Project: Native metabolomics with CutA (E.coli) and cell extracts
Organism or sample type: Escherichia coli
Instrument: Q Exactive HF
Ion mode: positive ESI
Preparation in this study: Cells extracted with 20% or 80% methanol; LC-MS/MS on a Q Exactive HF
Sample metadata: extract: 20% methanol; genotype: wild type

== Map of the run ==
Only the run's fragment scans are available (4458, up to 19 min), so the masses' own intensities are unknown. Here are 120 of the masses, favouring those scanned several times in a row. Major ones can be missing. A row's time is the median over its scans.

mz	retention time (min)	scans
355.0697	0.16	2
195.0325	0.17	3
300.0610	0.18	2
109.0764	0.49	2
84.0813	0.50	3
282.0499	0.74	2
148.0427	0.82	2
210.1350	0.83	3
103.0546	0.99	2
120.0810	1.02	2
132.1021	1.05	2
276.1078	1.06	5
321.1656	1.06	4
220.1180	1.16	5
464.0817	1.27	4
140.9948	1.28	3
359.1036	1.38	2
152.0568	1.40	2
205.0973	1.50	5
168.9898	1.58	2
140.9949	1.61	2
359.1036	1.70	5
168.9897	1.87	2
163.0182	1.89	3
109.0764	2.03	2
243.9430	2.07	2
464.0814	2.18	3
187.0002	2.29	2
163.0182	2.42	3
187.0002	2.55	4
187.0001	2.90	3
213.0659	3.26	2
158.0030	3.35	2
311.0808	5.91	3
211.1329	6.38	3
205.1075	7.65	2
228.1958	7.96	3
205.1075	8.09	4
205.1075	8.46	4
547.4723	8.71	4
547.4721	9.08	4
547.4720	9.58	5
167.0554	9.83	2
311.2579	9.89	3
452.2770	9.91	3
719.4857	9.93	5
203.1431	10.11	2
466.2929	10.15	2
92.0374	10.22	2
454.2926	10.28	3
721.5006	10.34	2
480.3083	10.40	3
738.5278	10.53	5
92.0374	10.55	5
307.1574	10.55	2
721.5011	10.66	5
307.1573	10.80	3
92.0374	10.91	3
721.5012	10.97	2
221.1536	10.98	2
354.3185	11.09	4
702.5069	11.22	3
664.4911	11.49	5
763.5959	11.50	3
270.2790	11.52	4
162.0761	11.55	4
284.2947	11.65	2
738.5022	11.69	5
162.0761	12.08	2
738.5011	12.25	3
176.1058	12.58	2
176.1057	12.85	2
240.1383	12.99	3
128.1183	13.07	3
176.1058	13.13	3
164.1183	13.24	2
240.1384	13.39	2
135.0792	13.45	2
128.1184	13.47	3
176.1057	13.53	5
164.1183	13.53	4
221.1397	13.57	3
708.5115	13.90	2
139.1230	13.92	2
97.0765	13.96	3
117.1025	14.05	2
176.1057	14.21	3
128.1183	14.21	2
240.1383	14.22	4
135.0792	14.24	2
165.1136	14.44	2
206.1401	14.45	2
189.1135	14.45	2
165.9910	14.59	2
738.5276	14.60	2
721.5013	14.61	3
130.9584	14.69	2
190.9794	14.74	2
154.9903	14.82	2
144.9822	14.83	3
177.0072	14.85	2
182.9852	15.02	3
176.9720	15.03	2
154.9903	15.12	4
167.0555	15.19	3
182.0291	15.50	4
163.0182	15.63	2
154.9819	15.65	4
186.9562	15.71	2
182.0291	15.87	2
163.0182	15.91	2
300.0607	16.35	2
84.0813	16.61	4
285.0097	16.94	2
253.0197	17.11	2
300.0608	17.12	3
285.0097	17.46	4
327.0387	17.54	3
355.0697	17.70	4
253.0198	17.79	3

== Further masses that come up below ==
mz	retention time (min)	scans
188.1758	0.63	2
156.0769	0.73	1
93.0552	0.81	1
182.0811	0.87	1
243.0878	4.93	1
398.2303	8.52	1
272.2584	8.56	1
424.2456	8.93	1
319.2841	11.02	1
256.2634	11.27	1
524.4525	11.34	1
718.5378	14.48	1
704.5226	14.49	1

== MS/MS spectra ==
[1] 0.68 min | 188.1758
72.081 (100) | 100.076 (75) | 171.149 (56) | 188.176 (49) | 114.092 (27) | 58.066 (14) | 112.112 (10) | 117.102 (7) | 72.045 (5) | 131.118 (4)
[M+H]+ of C9H21N3O: N8-Acetylspermidine, CC(=O)NCCCCNCCCN. Confidence 0.95. Class: Carboximidic acids and derivatives.
Assigned peaks: m/z 58.066 C3H8N+ (loss of C6H14N2O); m/z 72.045 C3H6NO+ (loss of C6H16N2); m/z 72.081 C4H10N+ (loss of C5H12N2O); m/z 100.076 C5H10NO+ from *CCCNC(C)=O; m/z 112.112 C7H14N+ (loss of C2H8N2O); m/z 114.092 C6H12NO+ from *CCCCNC(C)=O; m/z 117.102 C5H13N2O+ (loss of C4H9N); m/z 131.118 C6H15N2O+ from *NCCCCNC(C)=O; m/z 171.149 C9H19N2O+ (loss of NH3); m/z 188.176 C9H22N3O+ precursor
Candidates for C9H21N3O [M+H]+, with the chance of each: 0.95 N8-Acetylspermidine, CC(=O)NCCCCNCCCN; 0.05 not listed

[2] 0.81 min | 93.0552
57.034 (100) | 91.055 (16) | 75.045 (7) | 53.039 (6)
Tentatively Glycerol, OCC(O)CO or a related isomer (C3H8O3, [M+H]+). Confidence 0.51. Class: Organooxygen compounds.
Assigned peaks: m/z 57.034 C3H5O+ (loss of 2 H2O); m/z 75.045 C3H7O2+ (loss of H2O)
Candidates for C3H8O3 [M+H]+, with the chance of each: 0.49 Glycerol, OCC(O)CO; 0.51 not listed

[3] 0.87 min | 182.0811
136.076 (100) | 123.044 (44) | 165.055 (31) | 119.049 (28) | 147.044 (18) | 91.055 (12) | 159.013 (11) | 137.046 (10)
Putatively Tyrosine (C9H11NO3, [M+H]+): NC(Cc1ccc(O)cc1)C(=O)O.
Assigned peaks: m/z 91.055 C7H7+ (loss of C2H5NO3); m/z 119.049 C8H7O+ (loss of CH5NO2); m/z 123.044 C7H7O2+ (loss of C2H5NO); m/z 136.076 C8H10NO+ (loss of CH2O2); m/z 147.044 C9H7O2+ (loss of H2O + NH3); m/z 165.055 C9H9O3+ (loss of NH3)

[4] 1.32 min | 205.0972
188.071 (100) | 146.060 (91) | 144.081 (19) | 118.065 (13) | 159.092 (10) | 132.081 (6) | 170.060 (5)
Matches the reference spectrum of Tryptophan. Formula C11H12N2O2, ion [M+H]+, structure NC(Cc1c[nH]c2ccccc12)C(=O)O. Ambiguous: O=C(O)CNCc1c[nH]c2ccccc12 fits too.
Assigned peaks: m/z 118.065 C8H8N+ (loss of C3H5NO2); m/z 132.081 C9H10N+ (loss of C2H3NO2); m/z 144.081 C10H10N+ (loss of CH3NO2); m/z 146.060 C9H8NO+ (loss of C2H5NO); m/z 159.092 C10H11N2+ (loss of CH2O2); m/z 170.060 C11H8NO+ (loss of H2O + NH3); m/z 188.071 C11H10NO2+ (loss of NH3)

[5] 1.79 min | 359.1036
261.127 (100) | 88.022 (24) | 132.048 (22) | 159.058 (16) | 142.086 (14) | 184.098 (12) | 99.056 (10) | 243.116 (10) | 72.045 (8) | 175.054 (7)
Likely Phosphopantetheine, CC(C)(COP(=O)(O)O)C(O)C(=O)NCCC(=O)NCCS (C11H23N2O7PS, [M+H]+). Confidence 0.80.
Assigned peaks: m/z 72.045 C3H6NO+; m/z 88.022 C3H6NS+; m/z 99.056 C4H7N2O+; m/z 132.048 C5H10NOS+ from *CCC(=O)NCCS; m/z 142.086 C7H12NO2+; m/z 159.058 C6H11N2OS+; m/z 175.054 C6H11N2O2S+ from *C(=O)NCCC(=O)NCCS; m/z 184.098 C9H14NO3+; m/z 261.127 C11H21N2O3S+ from *CC(C)(C)C(O)C(=O)NCCC(=O)NCCS
Candidates for C11H23N2O7PS [M+H]+, with the chance of each: 0.80 Phosphopantetheine, CC(C)(COP(=O)(O)O)C(O)C(=O)NCCC(=O)NCCS; 0.20 not listed

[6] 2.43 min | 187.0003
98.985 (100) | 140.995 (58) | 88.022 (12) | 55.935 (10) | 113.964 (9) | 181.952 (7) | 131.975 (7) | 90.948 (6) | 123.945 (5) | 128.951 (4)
Likely 3-phosphoglyceric acid, O=C(O)C(O)COP(=O)(O)O (C3H7O7P, [M+H]+). Confidence 0.74. Class: Organooxygen compounds.
Assigned peaks: m/z 98.985 H4O4P+ (loss of C3H4O3); m/z 140.995 C2H6O5P+ (loss of CH2O2)
Candidates for C3H7O7P [M+H]+, with the chance of each: 0.74 3-phosphoglyceric acid, O=C(O)C(O)COP(=O)(O)O; 0.07 2-phosphoglyceric acid, O=C(O)C(CO)OP(=O)(O)O; 0.19 not listed

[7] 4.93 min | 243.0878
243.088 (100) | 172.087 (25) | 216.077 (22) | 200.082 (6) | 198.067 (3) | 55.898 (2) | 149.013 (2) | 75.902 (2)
Likely lumichrome, Cc1cc2nc3[nH]c(=O)[nH]c(=O)c3nc2cc1C (C12H10N4O2, [M+H]+). Confidence 0.77. Class: Pteridines and derivatives.
Assigned peaks: m/z 172.087 C10H10N3+ (loss of C2HNO2); m/z 198.067 C11H8N3O+ (loss of CH3NO); m/z 200.082 C11H10N3O+ (loss of HNCO); m/z 216.077 C11H10N3O2+ (loss of HCN); m/z 243.088 C12H11N4O2+ precursor
Candidates for C12H10N4O2 [M+H]+, with the chance of each: 0.77 lumichrome, Cc1cc2nc3[nH]c(=O)[nH]c(=O)c3nc2cc1C; 0.23 not listed

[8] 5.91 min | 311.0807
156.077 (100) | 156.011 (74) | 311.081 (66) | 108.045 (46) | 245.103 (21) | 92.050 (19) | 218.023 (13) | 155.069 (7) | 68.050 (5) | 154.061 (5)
[M+H]+, C12H14N4O4S, COc1cc(NS(=O)(=O)c2ccc(N)cc2)nc(OC)n1, Sulfadimethoxine [level 2] The spectrum does not separate it from Sulfadoxine (COc1ncnc(NS(=O)(=O)c2ccc(N)cc2)c1OC). (Benzenoids / Benzene and substituted derivatives).
Assigned peaks: m/z 68.050 C4H6N+; m/z 92.050 C6H6N+; m/z 108.045 C6H6NO+; m/z 154.061 C6H8N3O2+ (loss of C6H7NO2S); m/z 156.011 C6H6NO2S+ (loss of C6H9N3O2); m/z 156.077 C6H10N3O2+ (loss of C6H5NO2S); m/z 218.023 C6H8N3O4S+ (loss of C6H7N); m/z 245.103 C12H13N4O2+ (loss of H2O2S); m/z 311.081 C12H15N4O4S+ precursor

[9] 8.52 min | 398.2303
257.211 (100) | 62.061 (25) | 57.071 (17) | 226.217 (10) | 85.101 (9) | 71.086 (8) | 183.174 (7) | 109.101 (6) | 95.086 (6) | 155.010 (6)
Level 3: LPE 12:0 | C17H36NO7P | [M+H]+.
Assigned peaks: m/z 57.071 C4H9+; m/z 62.061 C2H8NO+; m/z 71.086 C5H11+; m/z 85.101 C6H13+; m/z 95.086 C7H11+; m/z 109.101 C8H13+; m/z 155.010 C3H8O5P+; m/z 183.174 C12H23O+; m/z 226.217 C14H28NO+ (loss of C3H9O6P); m/z 257.211 C15H29O3+ (loss of C2H8NO4P)

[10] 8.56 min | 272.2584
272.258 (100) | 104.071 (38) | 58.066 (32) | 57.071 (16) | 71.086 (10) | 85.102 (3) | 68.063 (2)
[M+H]+ of C16H33NO2; probably 2-(Dodecyldimethylammonio)acetate, CCCCCCCCCCCC[N+](C)(C)CC(=O)[O-] or a near isomer. Confidence 0.82. Class: Carboxylic acids and derivatives.
Assigned peaks: m/z 57.071 C4H9+; m/z 58.066 C3H8N+; m/z 71.086 C5H11+; m/z 85.102 C6H13+ (loss of C10H21NO2); m/z 104.071 C4H10NO2+ (loss of C12H24); m/z 272.258 C16H34NO2+ precursor

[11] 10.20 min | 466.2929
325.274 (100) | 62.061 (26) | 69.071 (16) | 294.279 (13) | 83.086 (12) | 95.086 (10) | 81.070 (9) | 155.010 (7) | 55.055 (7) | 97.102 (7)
Fragments are those of a lysophosphatidylethanolamine. Mass fits LPE 17:1, C22H44NO7P, as [M+H]+.
Assigned peaks: m/z 55.055 C4H7+; m/z 62.061 C2H8NO+; m/z 69.071 C5H9+; m/z 81.070 C6H9+; m/z 83.086 C6H11+; m/z 95.086 C7H11+; m/z 97.102 C7H13+; m/z 155.010 C3H8O5P+; m/z 294.279 C19H36NO+ (loss of C3H9O6P); m/z 325.274 C20H37O3+ (loss of C2H8NO4P)

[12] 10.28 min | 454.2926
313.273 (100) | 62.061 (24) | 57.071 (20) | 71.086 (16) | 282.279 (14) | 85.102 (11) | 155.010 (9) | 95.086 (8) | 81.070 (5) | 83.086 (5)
[M+H]+ of LPE 16:0, C21H44NO7P (rule-based lipid annotation).
Assigned peaks: m/z 57.071 C4H9+; m/z 62.061 C2H8NO+; m/z 71.086 C5H11+; m/z 81.070 C6H9+; m/z 83.086 C6H11+; m/z 85.102 C6H13+; m/z 95.086 C7H11+; m/z 155.010 C3H8O5P+; m/z 282.279 C18H36NO+ (loss of C3H9O6P)

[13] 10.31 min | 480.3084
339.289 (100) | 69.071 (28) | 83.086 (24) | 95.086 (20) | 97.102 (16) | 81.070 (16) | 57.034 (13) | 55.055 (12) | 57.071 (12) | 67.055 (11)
Level 3: LPE 18:1 | C23H46NO7P | [M+H]+.
Assigned peaks: m/z 55.055 C4H7+; m/z 57.034 C3H5O+; m/z 57.071 C4H9+; m/z 67.055 C5H7+; m/z 69.071 C5H9+; m/z 81.070 C6H9+; m/z 83.086 C6H11+; m/z 95.086 C7H11+; m/z 97.102 C7H13+; m/z 339.289 C21H39O3+ (loss of C2H8NO4P)

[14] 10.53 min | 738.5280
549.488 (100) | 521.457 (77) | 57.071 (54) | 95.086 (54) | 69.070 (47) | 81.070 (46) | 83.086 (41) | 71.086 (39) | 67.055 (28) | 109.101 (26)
PG 32:1, C38H73O10P, [M+NH4]+; phosphatidylglycerol (or its isomer BMP) by its class-specific fragments.
Assigned peaks: m/z 57.071 C4H9+; m/z 67.055 C5H7+; m/z 69.070 C5H9+; m/z 71.086 C5H11+; m/z 81.070 C6H9+; m/z 83.086 C6H11+; m/z 95.086 C7H11+; m/z 109.101 C8H13+; m/z 521.457 C33H61O4+; m/z 549.488 C35H65O4+

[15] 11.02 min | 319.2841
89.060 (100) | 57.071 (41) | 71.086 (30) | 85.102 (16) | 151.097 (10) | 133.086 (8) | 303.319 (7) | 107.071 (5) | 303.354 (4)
C18H38O4, seen as [M+H]+. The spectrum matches Triethylene Glycol Monododecyl Ether, CCCCCCCCCCCCOCCOCCOCCO (MSI level 2). Chain, branch and double-bond positions are not determined.
Assigned peaks: m/z 57.071 C4H9+; m/z 71.086 C5H11+; m/z 85.102 C6H13+; m/z 107.071 C4H11O3+; m/z 151.097 C6H15O4+ (loss of C12H24)

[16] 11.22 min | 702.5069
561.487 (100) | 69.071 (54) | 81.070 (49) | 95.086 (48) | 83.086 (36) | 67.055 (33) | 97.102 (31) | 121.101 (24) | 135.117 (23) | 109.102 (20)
Level 3: PE 33:2 | C38H72NO8P | [M+H]+.
Assigned peaks: m/z 67.055 C5H7+; m/z 69.071 C5H9+; m/z 81.070 C6H9+; m/z 83.086 C6H11+; m/z 95.086 C7H11+; m/z 97.102 C7H13+; m/z 109.102 C8H13+; m/z 121.101 C9H13+; m/z 135.117 C10H15+; m/z 561.487 C36H65O4+ (loss of C2H8NO4P)

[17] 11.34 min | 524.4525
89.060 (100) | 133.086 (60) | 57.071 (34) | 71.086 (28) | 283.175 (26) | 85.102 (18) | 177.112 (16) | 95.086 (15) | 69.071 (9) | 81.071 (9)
Tentatively CCCCCCCCCCCCCCCCOCCOCCOCCOCCOCCOCCO or a related isomer (C28H58O7, [M+NH4]+). Confidence 0.64. Class: Organooxygen compounds.
Assigned peaks: m/z 57.071 C4H9+; m/z 69.071 C5H9+; m/z 71.086 C5H11+; m/z 81.071 C6H9+; m/z 85.102 C6H13+; m/z 95.086 C7H11+; m/z 283.175 C12H27O7+

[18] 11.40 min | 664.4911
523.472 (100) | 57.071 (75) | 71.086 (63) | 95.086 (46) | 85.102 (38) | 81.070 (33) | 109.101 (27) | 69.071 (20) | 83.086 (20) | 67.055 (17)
Lipid: PE 30:0 (C35H70NO8P, [M+H]+). Only the total of carbons and double bonds is known.
Assigned peaks: m/z 57.071 C4H9+; m/z 67.055 C5H7+; m/z 69.071 C5H9+; m/z 71.086 C5H11+; m/z 81.070 C6H9+; m/z 83.086 C6H11+; m/z 85.102 C6H13+; m/z 95.086 C7H11+; m/z 109.101 C8H13+; m/z 523.472 C33H63O4+ (loss of C2H8NO4P)

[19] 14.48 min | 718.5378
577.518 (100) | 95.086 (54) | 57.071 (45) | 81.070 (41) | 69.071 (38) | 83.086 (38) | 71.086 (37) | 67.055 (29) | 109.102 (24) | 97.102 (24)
PE 34:1, C39H76NO8P, [M+H]+; phosphatidylethanolamine by its class-specific fragments.
Assigned peaks: m/z 57.071 C4H9+; m/z 67.055 C5H7+; m/z 69.071 C5H9+; m/z 71.086 C5H11+; m/z 81.070 C6H9+; m/z 83.086 C6H11+; m/z 95.086 C7H11+; m/z 97.102 C7H13+; m/z 109.102 C8H13+

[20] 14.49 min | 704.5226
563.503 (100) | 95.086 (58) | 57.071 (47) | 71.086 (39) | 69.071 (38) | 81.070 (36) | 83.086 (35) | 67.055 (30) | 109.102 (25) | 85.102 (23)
phosphatidylethanolamine; PE 33:1; C38H74NO8P; [M+H]+.
Assigned peaks: m/z 57.071 C4H9+; m/z 67.055 C5H7+; m/z 69.071 C5H9+; m/z 71.086 C5H11+; m/z 81.070 C6H9+; m/z 83.086 C6H11+; m/z 85.102 C6H13+; m/z 95.086 C7H11+; m/z 109.102 C8H13+; m/z 563.503 C36H67O4+ (loss of C2H8NO4P)

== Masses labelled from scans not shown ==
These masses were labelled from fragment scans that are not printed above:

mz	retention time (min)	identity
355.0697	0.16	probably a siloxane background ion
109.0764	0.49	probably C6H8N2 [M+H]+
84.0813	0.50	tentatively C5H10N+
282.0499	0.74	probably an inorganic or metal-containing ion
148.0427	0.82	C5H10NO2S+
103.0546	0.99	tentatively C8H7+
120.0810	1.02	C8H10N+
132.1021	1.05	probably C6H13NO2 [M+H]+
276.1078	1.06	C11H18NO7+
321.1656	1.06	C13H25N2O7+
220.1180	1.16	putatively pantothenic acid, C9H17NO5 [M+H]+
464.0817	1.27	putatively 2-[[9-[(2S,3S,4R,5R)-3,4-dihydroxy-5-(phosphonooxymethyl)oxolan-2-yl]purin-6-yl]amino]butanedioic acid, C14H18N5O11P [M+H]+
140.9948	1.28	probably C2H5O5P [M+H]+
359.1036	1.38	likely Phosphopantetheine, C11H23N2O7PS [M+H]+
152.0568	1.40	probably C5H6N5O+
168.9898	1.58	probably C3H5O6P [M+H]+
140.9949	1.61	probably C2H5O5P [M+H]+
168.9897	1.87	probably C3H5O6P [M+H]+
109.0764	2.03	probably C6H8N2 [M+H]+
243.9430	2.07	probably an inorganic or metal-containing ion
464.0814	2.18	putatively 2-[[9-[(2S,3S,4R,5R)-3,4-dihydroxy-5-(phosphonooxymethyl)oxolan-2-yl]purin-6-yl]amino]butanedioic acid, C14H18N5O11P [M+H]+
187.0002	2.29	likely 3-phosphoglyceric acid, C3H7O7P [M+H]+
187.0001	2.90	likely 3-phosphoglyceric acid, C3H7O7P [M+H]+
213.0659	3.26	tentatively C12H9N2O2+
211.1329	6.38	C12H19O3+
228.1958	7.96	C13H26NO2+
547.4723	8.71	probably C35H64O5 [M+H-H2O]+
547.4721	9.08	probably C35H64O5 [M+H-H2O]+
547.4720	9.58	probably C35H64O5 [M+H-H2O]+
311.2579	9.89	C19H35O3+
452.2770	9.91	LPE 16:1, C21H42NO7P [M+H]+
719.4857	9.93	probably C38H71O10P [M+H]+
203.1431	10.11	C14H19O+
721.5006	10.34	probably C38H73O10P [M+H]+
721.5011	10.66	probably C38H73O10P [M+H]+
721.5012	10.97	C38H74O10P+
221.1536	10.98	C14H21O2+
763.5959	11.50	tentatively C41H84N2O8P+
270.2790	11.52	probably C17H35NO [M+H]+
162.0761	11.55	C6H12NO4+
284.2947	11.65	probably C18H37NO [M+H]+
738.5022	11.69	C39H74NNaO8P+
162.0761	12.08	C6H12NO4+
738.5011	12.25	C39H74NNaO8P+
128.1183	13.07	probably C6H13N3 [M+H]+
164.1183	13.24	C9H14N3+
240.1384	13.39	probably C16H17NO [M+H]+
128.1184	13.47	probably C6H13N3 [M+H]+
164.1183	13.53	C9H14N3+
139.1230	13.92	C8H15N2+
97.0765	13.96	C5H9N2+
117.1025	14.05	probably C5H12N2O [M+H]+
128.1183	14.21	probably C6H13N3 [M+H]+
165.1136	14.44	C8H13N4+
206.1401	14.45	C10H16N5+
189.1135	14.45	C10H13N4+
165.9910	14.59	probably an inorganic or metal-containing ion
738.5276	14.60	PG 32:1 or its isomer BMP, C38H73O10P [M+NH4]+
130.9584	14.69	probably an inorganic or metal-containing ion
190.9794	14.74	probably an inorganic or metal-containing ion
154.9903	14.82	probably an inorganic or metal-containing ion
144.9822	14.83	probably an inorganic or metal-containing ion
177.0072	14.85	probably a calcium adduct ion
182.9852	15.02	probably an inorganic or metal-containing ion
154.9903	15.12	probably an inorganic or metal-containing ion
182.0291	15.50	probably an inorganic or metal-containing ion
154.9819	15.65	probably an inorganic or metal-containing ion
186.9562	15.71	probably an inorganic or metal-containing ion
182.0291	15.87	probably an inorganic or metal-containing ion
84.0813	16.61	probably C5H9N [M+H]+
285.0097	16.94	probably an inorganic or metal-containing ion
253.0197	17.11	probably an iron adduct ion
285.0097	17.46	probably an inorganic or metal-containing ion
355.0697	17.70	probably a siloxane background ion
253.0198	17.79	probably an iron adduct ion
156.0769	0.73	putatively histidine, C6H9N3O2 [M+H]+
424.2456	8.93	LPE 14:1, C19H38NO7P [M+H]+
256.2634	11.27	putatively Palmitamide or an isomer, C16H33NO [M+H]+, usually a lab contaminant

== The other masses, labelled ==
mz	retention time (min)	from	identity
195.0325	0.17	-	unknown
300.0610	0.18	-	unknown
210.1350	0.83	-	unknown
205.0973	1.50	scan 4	putatively Tryptophan or an isomer, C11H12N2O2 [M+H]+
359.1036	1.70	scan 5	likely Phosphopantetheine, C11H23N2O7PS [M+H]+
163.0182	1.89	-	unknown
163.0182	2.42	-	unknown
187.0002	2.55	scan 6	likely 3-phosphoglyceric acid, C3H7O7P [M+H]+
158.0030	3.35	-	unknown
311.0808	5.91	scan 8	putatively Sulfadimethoxine or an isomer, C12H14N4O4S [M+H]+, often an added standard
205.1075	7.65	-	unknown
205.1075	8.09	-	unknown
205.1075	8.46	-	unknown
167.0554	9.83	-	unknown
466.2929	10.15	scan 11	LPE 17:1, C22H44NO7P [M+H]+
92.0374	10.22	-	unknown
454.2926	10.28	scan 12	LPE 16:0, C21H44NO7P [M+H]+
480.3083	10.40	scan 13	LPE 18:1, C23H46NO7P [M+H]+
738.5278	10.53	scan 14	PG 32:1 or its isomer BMP, C38H73O10P [M+NH4]+
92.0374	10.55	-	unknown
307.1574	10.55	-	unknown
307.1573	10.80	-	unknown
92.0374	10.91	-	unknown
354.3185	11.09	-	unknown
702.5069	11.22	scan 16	PE 33:2, C38H72NO8P [M+H]+
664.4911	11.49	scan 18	PE 30:0, C35H70NO8P [M+H]+
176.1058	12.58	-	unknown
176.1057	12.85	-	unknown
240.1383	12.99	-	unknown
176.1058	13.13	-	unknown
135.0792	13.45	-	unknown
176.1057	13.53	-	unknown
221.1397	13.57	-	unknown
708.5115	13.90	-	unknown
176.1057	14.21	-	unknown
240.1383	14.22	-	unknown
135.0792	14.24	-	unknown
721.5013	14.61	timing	probably [M+H]+ of the molecule that gives 738.5276 (PG 32:1 or its isomer BMP)
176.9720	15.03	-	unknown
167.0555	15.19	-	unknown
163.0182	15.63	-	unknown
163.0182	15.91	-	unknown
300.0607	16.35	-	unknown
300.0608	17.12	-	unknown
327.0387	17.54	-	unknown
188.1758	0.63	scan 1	N8-Acetylspermidine, C9H21N3O [M+H]+
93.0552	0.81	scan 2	tentatively Glycerol or an isomer, C3H8O3 [M+H]+
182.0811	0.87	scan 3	putatively Tyrosine, C9H11NO3 [M+H]+
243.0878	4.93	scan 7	likely lumichrome, C12H10N4O2 [M+H]+
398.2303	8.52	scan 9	LPE 12:0, C17H36NO7P [M+H]+
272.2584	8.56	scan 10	likely 2-(Dodecyldimethylammonio)acetate or an isomer, C16H33NO2 [M+H]+, usually a lab contaminant
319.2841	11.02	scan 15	putatively Triethylene Glycol Monododecyl Ether or an isomer, C18H38O4 [M+H]+, usually a lab contaminant
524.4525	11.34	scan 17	tentatively CCCCCCCCCCCCCCCCOCCOCCOCCOCCOCCOCCO or an isomer, C28H58O7 [M+NH4]+, usually a lab contaminant
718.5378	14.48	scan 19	PE 34:1, C39H76NO8P [M+H]+
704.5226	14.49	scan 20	PE 33:1, C38H74NO8P [M+H]+

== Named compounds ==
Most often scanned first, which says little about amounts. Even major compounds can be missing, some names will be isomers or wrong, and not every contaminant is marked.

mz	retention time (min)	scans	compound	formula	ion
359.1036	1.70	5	likely Phosphopantetheine	C11H23N2O7PS	[M+H]+
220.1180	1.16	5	putatively pantothenic acid	C9H17NO5	[M+H]+
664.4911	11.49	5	PE 30:0	C35H70NO8P	[M+H]+
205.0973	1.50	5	putatively Tryptophan or an isomer	C11H12N2O2	[M+H]+
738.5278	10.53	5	PG 32:1 or its isomer BMP	C38H73O10P	[M+NH4]+
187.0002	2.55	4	likely 3-phosphoglyceric acid	C3H7O7P	[M+H]+
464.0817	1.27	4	putatively 2-[[9-[(2S,3S,4R,5R)-3,4-dihydroxy-5-(phosphonooxymethyl)oxolan-2-yl]purin-6-yl]amino]butanedioic acid	C14H18N5O11P	[M+H]+
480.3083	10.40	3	LPE 18:1	C23H46NO7P	[M+H]+
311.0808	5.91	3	putatively Sulfadimethoxine or an isomer, often an added standard	C12H14N4O4S	[M+H]+
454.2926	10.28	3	LPE 16:0	C21H44NO7P	[M+H]+
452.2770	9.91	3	LPE 16:1	C21H42NO7P	[M+H]+
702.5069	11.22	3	PE 33:2	C38H72NO8P	[M+H]+
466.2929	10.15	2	LPE 17:1	C22H44NO7P	[M+H]+
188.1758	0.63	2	N8-Acetylspermidine	C9H21N3O	[M+H]+
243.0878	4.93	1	likely lumichrome	C12H10N4O2	[M+H]+
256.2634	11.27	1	putatively Palmitamide or an isomer, usually a lab contaminant	C16H33NO	[M+H]+
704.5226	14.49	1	PE 33:1	C38H74NO8P	[M+H]+
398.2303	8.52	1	LPE 12:0	C17H36NO7P	[M+H]+
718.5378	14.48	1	PE 34:1	C39H76NO8P	[M+H]+
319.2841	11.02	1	putatively Triethylene Glycol Monododecyl Ether or an isomer, usually a lab contaminant	C18H38O4	[M+H]+
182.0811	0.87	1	putatively Tyrosine	C9H11NO3	[M+H]+
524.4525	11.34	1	tentatively CCCCCCCCCCCCCCCCOCCOCCOCCOCCOCCOCCO or an isomer, usually a lab contaminant	C28H58O7	[M+NH4]+
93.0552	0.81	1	tentatively Glycerol or an isomer	C3H8O3	[M+H]+
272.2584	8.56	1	likely 2-(Dodecyldimethylammonio)acetate or an isomer, usually a lab contaminant	C16H33NO2	[M+H]+
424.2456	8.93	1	LPE 14:1	C19H38NO7P	[M+H]+
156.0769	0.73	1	putatively histidine	C6H9N3O2	[M+H]+